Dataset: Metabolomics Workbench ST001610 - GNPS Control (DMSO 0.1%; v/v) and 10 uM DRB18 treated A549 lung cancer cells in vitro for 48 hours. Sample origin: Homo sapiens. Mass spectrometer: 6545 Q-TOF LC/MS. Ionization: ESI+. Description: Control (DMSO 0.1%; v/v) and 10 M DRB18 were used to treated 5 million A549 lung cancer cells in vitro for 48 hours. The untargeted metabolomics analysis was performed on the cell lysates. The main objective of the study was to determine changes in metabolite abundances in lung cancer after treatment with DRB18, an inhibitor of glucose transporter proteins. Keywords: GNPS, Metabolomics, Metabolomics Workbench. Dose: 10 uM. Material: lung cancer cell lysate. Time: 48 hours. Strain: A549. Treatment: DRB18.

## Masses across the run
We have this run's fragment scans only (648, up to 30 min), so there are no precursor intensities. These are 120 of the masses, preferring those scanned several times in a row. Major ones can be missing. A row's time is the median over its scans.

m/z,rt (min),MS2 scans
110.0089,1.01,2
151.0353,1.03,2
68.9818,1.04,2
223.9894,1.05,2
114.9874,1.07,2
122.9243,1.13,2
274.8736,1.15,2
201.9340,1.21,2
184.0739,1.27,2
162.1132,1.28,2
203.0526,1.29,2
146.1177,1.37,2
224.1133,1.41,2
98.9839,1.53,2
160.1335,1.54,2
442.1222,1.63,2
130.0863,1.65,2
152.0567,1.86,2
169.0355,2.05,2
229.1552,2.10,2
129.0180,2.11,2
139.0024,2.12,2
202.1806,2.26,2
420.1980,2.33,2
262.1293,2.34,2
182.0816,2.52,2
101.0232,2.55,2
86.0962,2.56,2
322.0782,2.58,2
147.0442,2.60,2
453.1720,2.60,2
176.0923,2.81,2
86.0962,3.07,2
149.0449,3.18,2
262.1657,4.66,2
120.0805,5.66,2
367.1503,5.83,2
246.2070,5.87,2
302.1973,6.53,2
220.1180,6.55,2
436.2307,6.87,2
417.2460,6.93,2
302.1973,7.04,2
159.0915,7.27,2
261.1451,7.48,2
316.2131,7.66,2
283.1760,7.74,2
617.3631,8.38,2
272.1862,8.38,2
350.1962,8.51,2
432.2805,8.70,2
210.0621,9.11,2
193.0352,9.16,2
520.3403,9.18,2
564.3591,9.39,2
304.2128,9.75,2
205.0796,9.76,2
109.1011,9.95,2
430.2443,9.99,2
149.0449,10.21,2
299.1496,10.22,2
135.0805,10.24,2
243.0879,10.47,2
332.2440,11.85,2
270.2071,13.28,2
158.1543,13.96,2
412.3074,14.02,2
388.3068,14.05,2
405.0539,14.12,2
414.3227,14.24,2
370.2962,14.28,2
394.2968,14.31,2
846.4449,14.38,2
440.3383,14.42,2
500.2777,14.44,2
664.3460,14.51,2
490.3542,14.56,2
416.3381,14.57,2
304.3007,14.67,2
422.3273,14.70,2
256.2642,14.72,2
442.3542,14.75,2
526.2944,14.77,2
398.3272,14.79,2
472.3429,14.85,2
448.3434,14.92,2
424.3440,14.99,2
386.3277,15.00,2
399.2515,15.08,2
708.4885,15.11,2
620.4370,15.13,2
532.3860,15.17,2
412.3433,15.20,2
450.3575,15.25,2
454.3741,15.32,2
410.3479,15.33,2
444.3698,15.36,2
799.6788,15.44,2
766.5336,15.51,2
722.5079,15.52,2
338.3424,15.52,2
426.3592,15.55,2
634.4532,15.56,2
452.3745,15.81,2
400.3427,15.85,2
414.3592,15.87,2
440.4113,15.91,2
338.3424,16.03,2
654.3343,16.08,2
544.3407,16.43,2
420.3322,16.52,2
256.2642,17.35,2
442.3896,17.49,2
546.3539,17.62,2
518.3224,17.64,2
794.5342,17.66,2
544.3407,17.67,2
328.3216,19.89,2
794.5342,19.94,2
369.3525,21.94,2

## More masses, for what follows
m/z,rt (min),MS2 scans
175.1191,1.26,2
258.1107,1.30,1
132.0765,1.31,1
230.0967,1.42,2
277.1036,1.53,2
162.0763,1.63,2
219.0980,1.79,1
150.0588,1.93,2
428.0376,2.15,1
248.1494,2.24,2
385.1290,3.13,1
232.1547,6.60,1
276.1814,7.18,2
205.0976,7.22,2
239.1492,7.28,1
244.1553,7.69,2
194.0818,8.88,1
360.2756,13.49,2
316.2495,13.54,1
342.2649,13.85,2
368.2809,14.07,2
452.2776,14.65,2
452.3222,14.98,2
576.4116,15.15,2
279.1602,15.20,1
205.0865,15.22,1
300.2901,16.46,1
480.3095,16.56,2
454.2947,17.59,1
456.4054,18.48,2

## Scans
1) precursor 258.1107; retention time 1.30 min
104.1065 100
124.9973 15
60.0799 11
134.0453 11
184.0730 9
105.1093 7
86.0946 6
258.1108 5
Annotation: Putatively Glycero-3-phosphocholine (C8H21NO6P, [M]+): C[N+](C)(C)CCOP(=O)(O)OCC(O)CO Regioisomers cannot be ruled out by MS2. Class: Lipids and lipid-like molecules > Glycerophospholipids.
Annotated peaks: 258.1108: C8H21NO6P+ (precursor); 184.0730: C5H15NO4P+; 104.1065: C5H14NO+; 60.0799: C3H10N+

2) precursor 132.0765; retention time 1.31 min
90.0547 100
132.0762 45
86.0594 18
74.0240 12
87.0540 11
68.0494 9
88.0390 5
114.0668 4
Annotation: [M+H]+ of C4H9N3O2, probably Creatine, CN(CC(=O)O)C(=N)N. Estimated probability 0.85. Likely class: Carboxylic acids and derivatives.
Annotated peaks: 132.0762: C4H10N3O2+ (precursor); 114.0668: C4H8N3O+; 90.0547: C3H8NO2+; 88.0390: C3H6NO2+; 74.0240: C2H4NO2+
Candidates for C4H9N3O2 [M+H]+, with the chance of each: Creatine, CN(CC(=O)O)C(=N)N 85%; other 15%

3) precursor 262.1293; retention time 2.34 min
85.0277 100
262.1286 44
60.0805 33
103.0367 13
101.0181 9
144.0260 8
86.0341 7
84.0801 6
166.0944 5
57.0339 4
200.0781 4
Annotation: Fragments are those of a acylcarnitine. Mass fits CAR 4:1;O2, C11H19NO6, as [M+H]+.
Annotated peaks: 262.1286: C11H20NO6+ (precursor); 85.0277: C4H5O2+; 84.0801: C5H10N+; 60.0805: C3H10N+; 57.0339: C3H5O+

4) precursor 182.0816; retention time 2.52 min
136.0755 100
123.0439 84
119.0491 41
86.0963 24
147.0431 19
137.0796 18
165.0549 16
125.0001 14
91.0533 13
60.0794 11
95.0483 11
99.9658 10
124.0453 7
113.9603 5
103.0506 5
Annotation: [M+H]+ of C9H11NO3, probably Tyrosine, NC(Cc1ccc(O)cc1)C(=O)O. Estimated probability 0.89. Likely class: Carboxylic acids and derivatives.
Annotated peaks: 165.0549: C9H9O3+; 147.0431: C9H7O2+; 136.0755: C8H10NO+ tyrosine immonium; 123.0439: C7H7O2+; 119.0491: C8H7O+; 95.0483: C6H7O+; 91.0533: C7H7+ benzyl/tropylium
Candidates for C9H11NO3 [M+H]+, with the chance of each: Tyrosine, NC(Cc1ccc(O)cc1)C(=O)O 89%; other 11%

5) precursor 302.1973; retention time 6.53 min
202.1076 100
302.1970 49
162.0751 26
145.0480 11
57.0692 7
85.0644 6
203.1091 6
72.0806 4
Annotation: [M+H]+ of C15H27NO5, probably CC1(C)CC(O)CC(C)(C)N1CCOC(=O)CCC(=O)O. Estimated probability 0.71.
Annotated peaks: 302.1970: C15H28NO5+ (precursor); 202.1076: C9H16NO4+; 162.0751: C6H12NO4+; 85.0644: C5H9O+; 72.0806: C4H10N+; 57.0692: C4H9+
Candidates for C15H27NO5 [M+H]+, with the chance of each: CC1(C)CC(O)CC(C)(C)N1CCOC(=O)CCC(=O)O 71%; other 29%

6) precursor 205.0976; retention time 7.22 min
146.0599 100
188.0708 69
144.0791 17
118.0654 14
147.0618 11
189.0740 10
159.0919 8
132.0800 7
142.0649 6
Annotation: Level 2: Tryptophan | C11H12N2O2 | [M+H]+ | NC(Cc1c[nH]c2ccccc12)C(=O)O. Class: Indoles and derivatives.
Annotated peaks: 188.0708: C11H10NO2+; 159.0919: C10H11N2+ tryptophan immonium; 146.0599: C9H8NO+; 142.0649: C10H8N+; 132.0800: C9H10N+; 118.0654: C8H8N+

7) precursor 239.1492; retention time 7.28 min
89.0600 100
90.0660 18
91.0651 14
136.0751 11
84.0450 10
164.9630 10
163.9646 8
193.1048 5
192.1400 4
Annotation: Likely pentaethylene glycol, OCCOCCOCCOCCOCCO or a close isomer (C10H22O6, [M+H]+). Estimated probability 0.72.
Annotated peaks: 89.0600: C4H9O2+
Candidates for C10H22O6 [M+H]+, with the chance of each: pentaethylene glycol, OCCOCCOCCOCCOCCO 50%; other 50%

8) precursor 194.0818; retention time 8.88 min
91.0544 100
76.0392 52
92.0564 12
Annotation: Phenylacetylglycine, O=C(O)CNC(=O)Cc1ccccc1; C10H11NO3, [M+H]+. No standard was run. Estimated probability 0.92. Likely class: Carboxylic acids and derivatives.
Annotated peaks: 91.0544: C7H7+ benzyl/tropylium; 76.0392: C2H6NO2+
Candidates for C10H11NO3 [M+H]+, with the chance of each: Phenylacetylglycine, O=C(O)CNC(=O)Cc1ccccc1 92%; other 8%

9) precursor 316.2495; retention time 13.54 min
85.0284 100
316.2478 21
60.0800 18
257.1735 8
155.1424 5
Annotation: C17H33NO4, seen as [M+H]+: CAR 10:0. (acylcarnitine).
Annotated peaks: 316.2478: C17H34NO4+ (precursor); 257.1735: C14H25O4+; 155.1424: C10H19O+; 85.0284: C4H5O2+; 60.0800: C3H10N+

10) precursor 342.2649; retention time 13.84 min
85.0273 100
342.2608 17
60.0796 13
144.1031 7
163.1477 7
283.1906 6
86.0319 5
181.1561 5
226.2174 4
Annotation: [M+H]+ of CAR 12:1, C19H35NO4 (rule-based lipid annotation). The chain is known only by its carbons and double bonds.
Annotated peaks: 342.2608: C19H36NO4+ (precursor); 283.1906: C16H27O4+; 163.1477: C12H19+; 85.0273: C4H5O2+

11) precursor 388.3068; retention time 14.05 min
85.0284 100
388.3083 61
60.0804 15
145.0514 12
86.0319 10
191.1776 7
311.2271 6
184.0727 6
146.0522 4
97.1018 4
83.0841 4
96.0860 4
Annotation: CAR 14:0;O, C21H41NO5, [M+H]+; acylcarnitine by its class-specific fragments.
Annotated peaks: 388.3083: C21H42NO5+ (precursor); 97.1018: C7H13+; 85.0284: C4H5O2+; 60.0804: C3H10N+

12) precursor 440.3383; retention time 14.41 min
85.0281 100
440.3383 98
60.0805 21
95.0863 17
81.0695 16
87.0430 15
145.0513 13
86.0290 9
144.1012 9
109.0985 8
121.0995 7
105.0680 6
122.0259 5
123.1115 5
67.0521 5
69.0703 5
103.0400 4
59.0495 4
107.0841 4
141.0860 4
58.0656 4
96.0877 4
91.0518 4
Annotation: Level 3: CAR 18:2;O | C25H45NO5 | [M+H]+.
Annotated peaks: 440.3383: C25H46NO5+ (precursor); 145.0513: C9H7NO+•; 144.1012: C7H14NO2+; 95.0863: C7H11+; 87.0430: C4H7O2+; 85.0281: C4H5O2+; 81.0695: C6H9+; 69.0703: C5H9+; 60.0805: C3H10N+; 59.0495: C3H7O+; 58.0656: C3H8N+

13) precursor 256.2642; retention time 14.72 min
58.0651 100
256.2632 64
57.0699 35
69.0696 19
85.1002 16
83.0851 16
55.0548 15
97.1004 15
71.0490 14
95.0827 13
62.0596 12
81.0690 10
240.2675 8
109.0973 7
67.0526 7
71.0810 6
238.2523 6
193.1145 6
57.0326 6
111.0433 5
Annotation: [M+H-H2O]+ of C16H35NO2; a weak lead is 2-hydroxy-N,N-dimethyltetradecan-1-amine oxide, CCCCCCCCCCCCC(O)C[N+](C)(C)[O-] or something close to it. Estimated probability 0.60.
Annotated peaks: 256.2632: C16H34NO+ (precursor); 238.2523: C16H32N+; 97.1004: C7H13+; 85.1002: C6H13+; 83.0851: C6H11+; 81.0690: C6H9+; 71.0490: C4H7O+; 69.0696: C5H9+; 62.0596: C2H8NO+; 58.0651: C3H8N+; 57.0699: C4H9+; 57.0326: C3H5O+; 55.0548: C4H7+

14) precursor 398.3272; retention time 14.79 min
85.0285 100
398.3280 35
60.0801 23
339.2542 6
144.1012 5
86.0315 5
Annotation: CAR 16:1, C23H43NO4, [M+H]+; acylcarnitine by its class-specific fragments. The chain is known only by its carbons and double bonds.
Annotated peaks: 398.3280: C23H44NO4+ (precursor); 144.1012: C7H14NO2+; 85.0285: C4H5O2+; 60.0801: C3H10N+

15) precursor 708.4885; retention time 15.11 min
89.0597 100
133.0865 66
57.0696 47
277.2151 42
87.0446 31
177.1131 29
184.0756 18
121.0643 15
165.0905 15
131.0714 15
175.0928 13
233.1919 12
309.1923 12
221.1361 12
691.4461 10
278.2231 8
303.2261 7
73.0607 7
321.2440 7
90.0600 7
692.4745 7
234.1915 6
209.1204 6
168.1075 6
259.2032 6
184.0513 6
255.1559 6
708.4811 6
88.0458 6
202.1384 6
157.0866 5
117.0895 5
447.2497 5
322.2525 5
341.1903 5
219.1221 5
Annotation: [M+NH4]+ of C36H66O12, probably Octoxynol-11, CC(C)(C)CC(C)(C)c1ccc(OCCOCCOCCOCCOCCOCCOCCOCCOCCOCCOCCO)cc1. Estimated probability 0.73. Likely class: Benzene and substituted derivatives.
Annotated peaks: 708.4811: C36H70NO12+ (precursor); 341.1903: C25H25O+; 322.2525: C23H32N+; 309.1923: C17H27NO4+•; 277.2151: C18H29O2+; 219.1221: C10H19O5+; 184.0756: C12H10NO+; 165.0905: C10H13O2+; 157.0866: C8H13O3+; 133.0865: C6H13O3+; 121.0643: C8H9O+; 89.0597: C4H9O2+; 87.0446: C4H7O2+; 57.0696: C4H9+
Candidates for C36H66O12 [M+NH4]+, with the chance of each: Octoxynol-11, CC(C)(C)CC(C)(C)c1ccc(OCCOCCOCCOCCOCCOCCOCCOCCOCCOCCOCCO)cc1 73%; CCCCCCCCc1ccc(OCCOCCOCCOCCOCCOCCOCCOCCOCCOCCOCCO)cc1 3%; other 24%

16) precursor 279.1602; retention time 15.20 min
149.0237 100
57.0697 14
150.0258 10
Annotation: [M+H]+ of C16H22O4; a weak lead is Dibutyl phthalate, CCCCOC(=O)c1ccccc1C(=O)OCCCC or something close to it. Estimated probability 0.55. Likely class: Benzene and substituted derivatives.
Annotated peaks: 149.0237: C8H5O3+; 57.0697: C4H9+

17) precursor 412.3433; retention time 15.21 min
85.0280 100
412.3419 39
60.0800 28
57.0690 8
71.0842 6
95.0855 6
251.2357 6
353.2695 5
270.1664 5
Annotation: CAR 17:1, C24H45NO4, [M+H]+; acylcarnitine by its class-specific fragments. Double-bond position and branching are not determined.
Annotated peaks: 412.3419: C24H46NO4+ (precursor); 251.2357: C17H31O+; 95.0855: C7H11+; 85.0280: C4H5O2+; 60.0800: C3H10N+; 57.0690: C4H9+

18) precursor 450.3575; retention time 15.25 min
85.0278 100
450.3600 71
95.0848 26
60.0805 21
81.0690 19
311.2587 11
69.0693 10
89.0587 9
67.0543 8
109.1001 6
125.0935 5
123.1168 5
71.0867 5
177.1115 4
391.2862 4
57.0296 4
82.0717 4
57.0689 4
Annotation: Lipid: CAR 20:3 (C27H47NO4, [M+H]+).
Annotated peaks: 450.3600: C27H48NO4+ (precursor); 123.1168: C9H15+; 109.1001: C8H13+; 95.0848: C7H11+; 85.0278: C4H5O2+; 81.0690: C6H9+; 69.0693: C5H9+; 67.0543: C5H7+; 60.0805: C3H10N+; 57.0689: C4H9+

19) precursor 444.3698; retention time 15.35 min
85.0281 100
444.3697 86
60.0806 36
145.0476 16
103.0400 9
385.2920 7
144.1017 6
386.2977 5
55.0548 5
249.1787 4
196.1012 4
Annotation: [M+H]+ of CAR 18:0;O, C25H49NO5 (rule-based lipid annotation).
Annotated peaks: 444.3697: C25H50NO5+ (precursor); 144.1017: C7H14NO2+; 85.0281: C4H5O2+; 60.0806: C3H10N+; 55.0548: C4H7+

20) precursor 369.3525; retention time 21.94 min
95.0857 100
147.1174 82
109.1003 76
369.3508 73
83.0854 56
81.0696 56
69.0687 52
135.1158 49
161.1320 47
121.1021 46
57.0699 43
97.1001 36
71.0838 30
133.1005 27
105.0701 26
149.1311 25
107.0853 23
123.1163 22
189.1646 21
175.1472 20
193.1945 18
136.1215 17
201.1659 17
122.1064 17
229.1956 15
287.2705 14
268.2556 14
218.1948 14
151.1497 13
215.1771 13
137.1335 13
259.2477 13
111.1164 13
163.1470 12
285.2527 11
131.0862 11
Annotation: [M+H-2H2O]+ of C27H48O2; a weak lead is 5-beta-cholestan-3-beta,6-beta-diol, CC(C)CCCC(C)C1CCC2C3CC(O)C4CC(O)CCC4(C)C3CCC12C or something close to it. Estimated probability 0.52. Likely class: Steroids and steroid derivatives.
Annotated peaks: 369.3508: C27H45+ (precursor); 229.1956: C17H25+; 193.1945: C14H25+; 175.1472: C13H19+; 163.1470: C12H19+; 161.1320: C12H17+; 147.1174: C11H15+; 135.1158: C10H15+; 133.1005: C10H13+; 131.0862: C10H11+; 123.1163: C9H15+; 111.1164: C8H15+; 109.1003: C8H13+; 107.0853: C8H11+; 105.0701: C8H9+; 97.1001: C7H13+; 95.0857: C7H11+; 83.0854: C6H11+; 81.0696: C6H9+; 57.0699: C4H9+

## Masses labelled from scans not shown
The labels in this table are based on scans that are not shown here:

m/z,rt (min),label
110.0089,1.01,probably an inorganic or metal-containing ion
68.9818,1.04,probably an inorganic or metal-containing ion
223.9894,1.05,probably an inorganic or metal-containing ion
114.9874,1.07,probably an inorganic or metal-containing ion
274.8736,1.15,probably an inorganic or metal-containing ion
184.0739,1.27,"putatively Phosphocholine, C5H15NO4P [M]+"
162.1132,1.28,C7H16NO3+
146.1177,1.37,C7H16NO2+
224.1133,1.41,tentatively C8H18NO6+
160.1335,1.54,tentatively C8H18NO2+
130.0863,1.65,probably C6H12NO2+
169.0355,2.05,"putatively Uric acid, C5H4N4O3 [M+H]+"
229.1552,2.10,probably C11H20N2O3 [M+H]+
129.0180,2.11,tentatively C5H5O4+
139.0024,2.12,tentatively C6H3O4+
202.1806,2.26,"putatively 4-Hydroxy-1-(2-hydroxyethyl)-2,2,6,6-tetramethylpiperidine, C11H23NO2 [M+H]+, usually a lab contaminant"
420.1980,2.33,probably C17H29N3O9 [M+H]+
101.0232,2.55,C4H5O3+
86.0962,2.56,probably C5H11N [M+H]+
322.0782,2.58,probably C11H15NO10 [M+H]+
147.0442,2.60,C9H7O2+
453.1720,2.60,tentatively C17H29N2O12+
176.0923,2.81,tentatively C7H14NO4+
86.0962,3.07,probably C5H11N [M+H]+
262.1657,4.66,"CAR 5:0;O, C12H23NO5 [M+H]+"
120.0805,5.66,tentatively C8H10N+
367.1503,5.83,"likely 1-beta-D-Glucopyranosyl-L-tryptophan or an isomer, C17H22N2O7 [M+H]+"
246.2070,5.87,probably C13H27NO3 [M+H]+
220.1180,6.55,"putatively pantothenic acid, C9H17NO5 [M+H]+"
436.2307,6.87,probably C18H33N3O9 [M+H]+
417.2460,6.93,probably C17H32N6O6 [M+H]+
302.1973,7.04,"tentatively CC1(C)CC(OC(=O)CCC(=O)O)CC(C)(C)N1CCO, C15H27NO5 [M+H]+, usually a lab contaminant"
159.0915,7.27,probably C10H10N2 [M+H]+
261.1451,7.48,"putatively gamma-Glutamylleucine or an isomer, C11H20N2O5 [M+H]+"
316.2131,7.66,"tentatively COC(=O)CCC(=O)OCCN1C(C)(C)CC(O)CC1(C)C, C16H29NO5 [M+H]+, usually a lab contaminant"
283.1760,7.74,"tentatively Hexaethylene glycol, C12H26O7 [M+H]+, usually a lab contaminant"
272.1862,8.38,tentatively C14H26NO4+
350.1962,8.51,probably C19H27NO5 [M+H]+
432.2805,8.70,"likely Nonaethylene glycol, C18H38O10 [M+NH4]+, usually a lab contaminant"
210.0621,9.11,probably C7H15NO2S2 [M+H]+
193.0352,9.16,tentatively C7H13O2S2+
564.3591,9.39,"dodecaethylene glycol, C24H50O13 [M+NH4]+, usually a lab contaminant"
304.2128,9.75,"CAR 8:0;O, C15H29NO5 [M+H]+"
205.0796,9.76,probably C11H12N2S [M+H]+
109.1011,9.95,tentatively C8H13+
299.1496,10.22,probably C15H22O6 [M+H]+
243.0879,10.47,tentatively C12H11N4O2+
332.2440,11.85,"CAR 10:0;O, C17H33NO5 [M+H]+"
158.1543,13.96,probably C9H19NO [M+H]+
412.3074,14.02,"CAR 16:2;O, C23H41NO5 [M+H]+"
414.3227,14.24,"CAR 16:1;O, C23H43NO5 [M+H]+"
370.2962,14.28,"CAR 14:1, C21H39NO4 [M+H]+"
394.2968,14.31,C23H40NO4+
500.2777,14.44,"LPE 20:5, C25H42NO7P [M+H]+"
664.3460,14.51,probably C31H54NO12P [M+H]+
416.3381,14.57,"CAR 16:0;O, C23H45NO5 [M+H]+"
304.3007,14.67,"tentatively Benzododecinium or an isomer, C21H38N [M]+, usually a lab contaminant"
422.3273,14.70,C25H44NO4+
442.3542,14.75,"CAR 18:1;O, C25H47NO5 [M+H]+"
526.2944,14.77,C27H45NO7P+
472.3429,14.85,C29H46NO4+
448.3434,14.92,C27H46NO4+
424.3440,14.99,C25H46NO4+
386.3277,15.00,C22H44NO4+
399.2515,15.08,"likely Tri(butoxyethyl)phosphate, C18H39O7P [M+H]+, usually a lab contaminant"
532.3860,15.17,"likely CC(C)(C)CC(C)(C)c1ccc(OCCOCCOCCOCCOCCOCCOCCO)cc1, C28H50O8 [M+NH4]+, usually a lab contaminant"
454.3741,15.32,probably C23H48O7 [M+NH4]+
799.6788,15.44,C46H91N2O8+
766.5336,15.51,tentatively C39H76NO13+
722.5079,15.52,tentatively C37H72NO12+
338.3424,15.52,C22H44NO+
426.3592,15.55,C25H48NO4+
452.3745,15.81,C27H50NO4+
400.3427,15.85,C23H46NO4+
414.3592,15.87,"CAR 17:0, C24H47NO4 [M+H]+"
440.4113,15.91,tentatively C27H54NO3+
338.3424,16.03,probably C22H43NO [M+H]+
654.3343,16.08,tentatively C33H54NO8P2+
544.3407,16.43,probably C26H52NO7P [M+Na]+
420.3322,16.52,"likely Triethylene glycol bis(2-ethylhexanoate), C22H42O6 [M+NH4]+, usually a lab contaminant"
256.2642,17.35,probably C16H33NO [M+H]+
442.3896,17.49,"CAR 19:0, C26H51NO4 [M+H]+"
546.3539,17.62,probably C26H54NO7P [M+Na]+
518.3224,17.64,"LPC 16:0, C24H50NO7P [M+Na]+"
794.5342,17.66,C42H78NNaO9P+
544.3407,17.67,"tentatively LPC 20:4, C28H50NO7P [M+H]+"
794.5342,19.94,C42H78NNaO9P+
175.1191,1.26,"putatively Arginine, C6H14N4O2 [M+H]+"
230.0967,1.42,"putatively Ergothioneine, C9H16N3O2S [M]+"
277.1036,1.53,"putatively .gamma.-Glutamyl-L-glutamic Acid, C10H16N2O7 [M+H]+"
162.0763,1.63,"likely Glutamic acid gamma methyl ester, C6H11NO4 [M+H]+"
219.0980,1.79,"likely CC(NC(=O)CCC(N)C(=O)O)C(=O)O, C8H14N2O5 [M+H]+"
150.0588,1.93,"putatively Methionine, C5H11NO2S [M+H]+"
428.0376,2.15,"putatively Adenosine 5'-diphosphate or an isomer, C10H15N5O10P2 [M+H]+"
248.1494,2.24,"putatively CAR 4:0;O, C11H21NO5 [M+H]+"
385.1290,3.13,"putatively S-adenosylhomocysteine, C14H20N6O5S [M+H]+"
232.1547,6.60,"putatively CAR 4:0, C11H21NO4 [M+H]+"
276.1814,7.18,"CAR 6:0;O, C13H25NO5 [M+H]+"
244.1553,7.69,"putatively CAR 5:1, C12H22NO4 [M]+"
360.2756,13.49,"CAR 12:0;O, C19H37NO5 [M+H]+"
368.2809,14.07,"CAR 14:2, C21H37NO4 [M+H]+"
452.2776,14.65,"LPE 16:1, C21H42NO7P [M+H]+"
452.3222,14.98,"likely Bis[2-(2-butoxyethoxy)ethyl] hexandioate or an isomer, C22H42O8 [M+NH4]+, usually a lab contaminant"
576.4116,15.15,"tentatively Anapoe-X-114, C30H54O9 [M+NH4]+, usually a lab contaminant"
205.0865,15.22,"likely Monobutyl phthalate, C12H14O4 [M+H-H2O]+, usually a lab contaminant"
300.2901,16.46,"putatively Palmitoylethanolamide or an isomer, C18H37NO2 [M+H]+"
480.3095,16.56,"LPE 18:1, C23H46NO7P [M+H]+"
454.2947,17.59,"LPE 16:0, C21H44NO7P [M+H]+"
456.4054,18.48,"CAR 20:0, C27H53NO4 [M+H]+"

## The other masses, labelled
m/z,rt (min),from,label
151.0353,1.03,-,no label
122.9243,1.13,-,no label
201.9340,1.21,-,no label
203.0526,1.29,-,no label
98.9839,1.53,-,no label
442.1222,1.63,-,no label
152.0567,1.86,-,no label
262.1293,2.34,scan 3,"CAR 4:1;O2, C11H19NO6 [M+H]+"
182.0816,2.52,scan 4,"likely Tyrosine, C9H11NO3 [M+H]+"
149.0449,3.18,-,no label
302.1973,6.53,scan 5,"likely CC1(C)CC(O)CC(C)(C)N1CCOC(=O)CCC(=O)O, C15H27NO5 [M+H]+, usually a lab contaminant"
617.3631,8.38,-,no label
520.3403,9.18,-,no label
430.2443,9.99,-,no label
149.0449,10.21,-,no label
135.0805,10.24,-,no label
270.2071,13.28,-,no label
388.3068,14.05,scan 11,"CAR 14:0;O, C21H41NO5 [M+H]+"
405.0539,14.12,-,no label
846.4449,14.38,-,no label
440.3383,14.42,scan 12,"CAR 18:2;O, C25H45NO5 [M+H]+"
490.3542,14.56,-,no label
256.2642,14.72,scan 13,"tentatively 2-hydroxy-N,N-dimethyltetradecan-1-amine oxide or an isomer, C16H35NO2 [M+H-H2O]+, usually a lab contaminant"
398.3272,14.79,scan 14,"CAR 16:1, C23H43NO4 [M+H]+"
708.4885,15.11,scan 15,"likely Octoxynol-11, C36H66O12 [M+NH4]+, usually a lab contaminant"
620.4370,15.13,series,"probably a PEG-type polymer or detergent, one of a series with steps of C2H4O"
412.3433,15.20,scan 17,"CAR 17:1, C24H45NO4 [M+H]+"
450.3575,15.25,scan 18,"CAR 20:3, C27H47NO4 [M+H]+"
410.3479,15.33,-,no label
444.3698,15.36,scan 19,"CAR 18:0;O, C25H49NO5 [M+H]+"
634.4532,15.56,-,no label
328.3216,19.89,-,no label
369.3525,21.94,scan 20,"tentatively 5-beta-cholestan-3-beta,6-beta-diol or an isomer, C27H48O2 [M+H-2H2O]+"
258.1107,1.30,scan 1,"putatively Glycero-3-phosphocholine, C8H21NO6P [M]+"
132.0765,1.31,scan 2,"likely Creatine, C4H9N3O2 [M+H]+"
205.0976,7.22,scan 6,"putatively Tryptophan, C11H12N2O2 [M+H]+"
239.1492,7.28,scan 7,"likely pentaethylene glycol or an isomer, C10H22O6 [M+H]+, usually a lab contaminant"
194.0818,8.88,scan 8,"Phenylacetylglycine, C10H11NO3 [M+H]+"
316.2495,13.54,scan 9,"putatively CAR 10:0, C17H33NO4 [M+H]+"
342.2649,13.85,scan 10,"CAR 12:1, C19H35NO4 [M+H]+"
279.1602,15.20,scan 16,"tentatively Dibutyl phthalate or an isomer, C16H22O4 [M+H]+, usually a lab contaminant"

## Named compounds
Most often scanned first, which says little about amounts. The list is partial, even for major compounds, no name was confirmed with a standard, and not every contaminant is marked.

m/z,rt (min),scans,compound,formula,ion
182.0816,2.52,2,likely Tyrosine,C9H11NO3,[M+H]+
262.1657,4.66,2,CAR 5:0;O,C12H23NO5,[M+H]+
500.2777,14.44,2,LPE 20:5,C25H42NO7P,[M+H]+
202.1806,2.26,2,"putatively 4-Hydroxy-1-(2-hydroxyethyl)-2,2,6,6-tetramethylpiperidine, usually a lab contaminant",C11H23NO2,[M+H]+
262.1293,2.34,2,CAR 4:1;O2,C11H19NO6,[M+H]+
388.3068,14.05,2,CAR 14:0;O,C21H41NO5,[M+H]+
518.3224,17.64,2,LPC 16:0,C24H50NO7P,[M+Na]+
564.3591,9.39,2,"dodecaethylene glycol, usually a lab contaminant",C24H50O13,[M+NH4]+
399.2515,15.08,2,"likely Tri(butoxyethyl)phosphate, usually a lab contaminant",C18H39O7P,[M+H]+
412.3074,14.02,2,CAR 16:2;O,C23H41NO5,[M+H]+
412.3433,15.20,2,CAR 17:1,C24H45NO4,[M+H]+
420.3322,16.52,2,"likely Triethylene glycol bis(2-ethylhexanoate), usually a lab contaminant",C22H42O6,[M+NH4]+
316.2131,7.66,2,"tentatively COC(=O)CCC(=O)OCCN1C(C)(C)CC(O)CC1(C)C, usually a lab contaminant",C16H29NO5,[M+H]+
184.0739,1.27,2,putatively Phosphocholine,C5H15NO4P,[M]+
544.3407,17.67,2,tentatively LPC 20:4,C28H50NO7P,[M+H]+
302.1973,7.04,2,"tentatively CC1(C)CC(OC(=O)CCC(=O)O)CC(C)(C)N1CCO, usually a lab contaminant",C15H27NO5,[M+H]+
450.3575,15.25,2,CAR 20:3,C27H47NO4,[M+H]+
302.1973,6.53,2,"likely CC1(C)CC(O)CC(C)(C)N1CCOC(=O)CCC(=O)O, usually a lab contaminant",C15H27NO5,[M+H]+
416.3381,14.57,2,CAR 16:0;O,C23H45NO5,[M+H]+
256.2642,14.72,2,"tentatively 2-hydroxy-N,N-dimethyltetradecan-1-amine oxide or an isomer, usually a lab contaminant",C16H35NO2,[M+H-H2O]+
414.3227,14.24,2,CAR 16:1;O,C23H43NO5,[M+H]+
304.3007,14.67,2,"tentatively Benzododecinium or an isomer, usually a lab contaminant",C21H38N,[M]+
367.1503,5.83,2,likely 1-beta-D-Glucopyranosyl-L-tryptophan or an isomer,C17H22N2O7,[M+H]+
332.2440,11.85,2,CAR 10:0;O,C17H33NO5,[M+H]+
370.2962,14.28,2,CAR 14:1,C21H39NO4,[M+H]+
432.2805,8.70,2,"likely Nonaethylene glycol, usually a lab contaminant",C18H38O10,[M+NH4]+
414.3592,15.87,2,CAR 17:0,C24H47NO4,[M+H]+
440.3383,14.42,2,CAR 18:2;O,C25H45NO5,[M+H]+
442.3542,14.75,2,CAR 18:1;O,C25H47NO5,[M+H]+
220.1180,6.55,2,putatively pantothenic acid,C9H17NO5,[M+H]+
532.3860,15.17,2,"likely CC(C)(C)CC(C)(C)c1ccc(OCCOCCOCCOCCOCCOCCOCCO)cc1, usually a lab contaminant",C28H50O8,[M+NH4]+
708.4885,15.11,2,"likely Octoxynol-11, usually a lab contaminant",C36H66O12,[M+NH4]+
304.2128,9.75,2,CAR 8:0;O,C15H29NO5,[M+H]+
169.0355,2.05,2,putatively Uric acid,C5H4N4O3,[M+H]+
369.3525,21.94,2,"tentatively 5-beta-cholestan-3-beta,6-beta-diol or an isomer",C27H48O2,[M+H-2H2O]+
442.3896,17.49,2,CAR 19:0,C26H51NO4,[M+H]+
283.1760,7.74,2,"tentatively Hexaethylene glycol, usually a lab contaminant",C12H26O7,[M+H]+
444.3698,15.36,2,CAR 18:0;O,C25H49NO5,[M+H]+
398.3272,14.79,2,CAR 16:1,C23H43NO4,[M+H]+
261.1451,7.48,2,putatively gamma-Glutamylleucine or an isomer,C11H20N2O5,[M+H]+
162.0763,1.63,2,likely Glutamic acid gamma methyl ester,C6H11NO4,[M+H]+
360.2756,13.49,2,CAR 12:0;O,C19H37NO5,[M+H]+
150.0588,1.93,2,putatively Methionine,C5H11NO2S,[M+H]+
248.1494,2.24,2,putatively CAR 4:0;O,C11H21NO5,[M+H]+
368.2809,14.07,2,CAR 14:2,C21H37NO4,[M+H]+
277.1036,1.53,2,putatively .gamma.-Glutamyl-L-glutamic Acid,C10H16N2O7,[M+H]+
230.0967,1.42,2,putatively Ergothioneine,C9H16N3O2S,[M]+
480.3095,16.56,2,LPE 18:1,C23H46NO7P,[M+H]+
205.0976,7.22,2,putatively Tryptophan,C11H12N2O2,[M+H]+
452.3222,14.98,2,"likely Bis[2-(2-butoxyethoxy)ethyl] hexandioate or an isomer, usually a lab contaminant",C22H42O8,[M+NH4]+
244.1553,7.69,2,putatively CAR 5:1,C12H22NO4,[M]+
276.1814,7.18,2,CAR 6:0;O,C13H25NO5,[M+H]+
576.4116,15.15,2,"tentatively Anapoe-X-114, usually a lab contaminant",C30H54O9,[M+NH4]+
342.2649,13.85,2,CAR 12:1,C19H35NO4,[M+H]+
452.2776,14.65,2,LPE 16:1,C21H42NO7P,[M+H]+
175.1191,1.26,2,putatively Arginine,C6H14N4O2,[M+H]+
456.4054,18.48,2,CAR 20:0,C27H53NO4,[M+H]+
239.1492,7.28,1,"likely pentaethylene glycol or an isomer, usually a lab contaminant",C10H22O6,[M+H]+
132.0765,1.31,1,likely Creatine,C4H9N3O2,[M+H]+
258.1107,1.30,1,putatively Glycero-3-phosphocholine,C8H21NO6P,[M]+
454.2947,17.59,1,LPE 16:0,C21H44NO7P,[M+H]+
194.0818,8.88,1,Phenylacetylglycine,C10H11NO3,[M+H]+
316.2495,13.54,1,putatively CAR 10:0,C17H33NO4,[M+H]+
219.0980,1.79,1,likely CC(NC(=O)CCC(N)C(=O)O)C(=O)O,C8H14N2O5,[M+H]+
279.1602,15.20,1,"tentatively Dibutyl phthalate or an isomer, usually a lab contaminant",C16H22O4,[M+H]+
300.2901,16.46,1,putatively Palmitoylethanolamide or an isomer,C18H37NO2,[M+H]+
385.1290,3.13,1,putatively S-adenosylhomocysteine,C14H20N6O5S,[M+H]+
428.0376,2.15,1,putatively Adenosine 5'-diphosphate or an isomer,C10H15N5O10P2,[M+H]+
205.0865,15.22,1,"likely Monobutyl phthalate, usually a lab contaminant",C12H14O4,[M+H-H2O]+
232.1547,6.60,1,putatively CAR 4:0,C11H21NO4,[M+H]+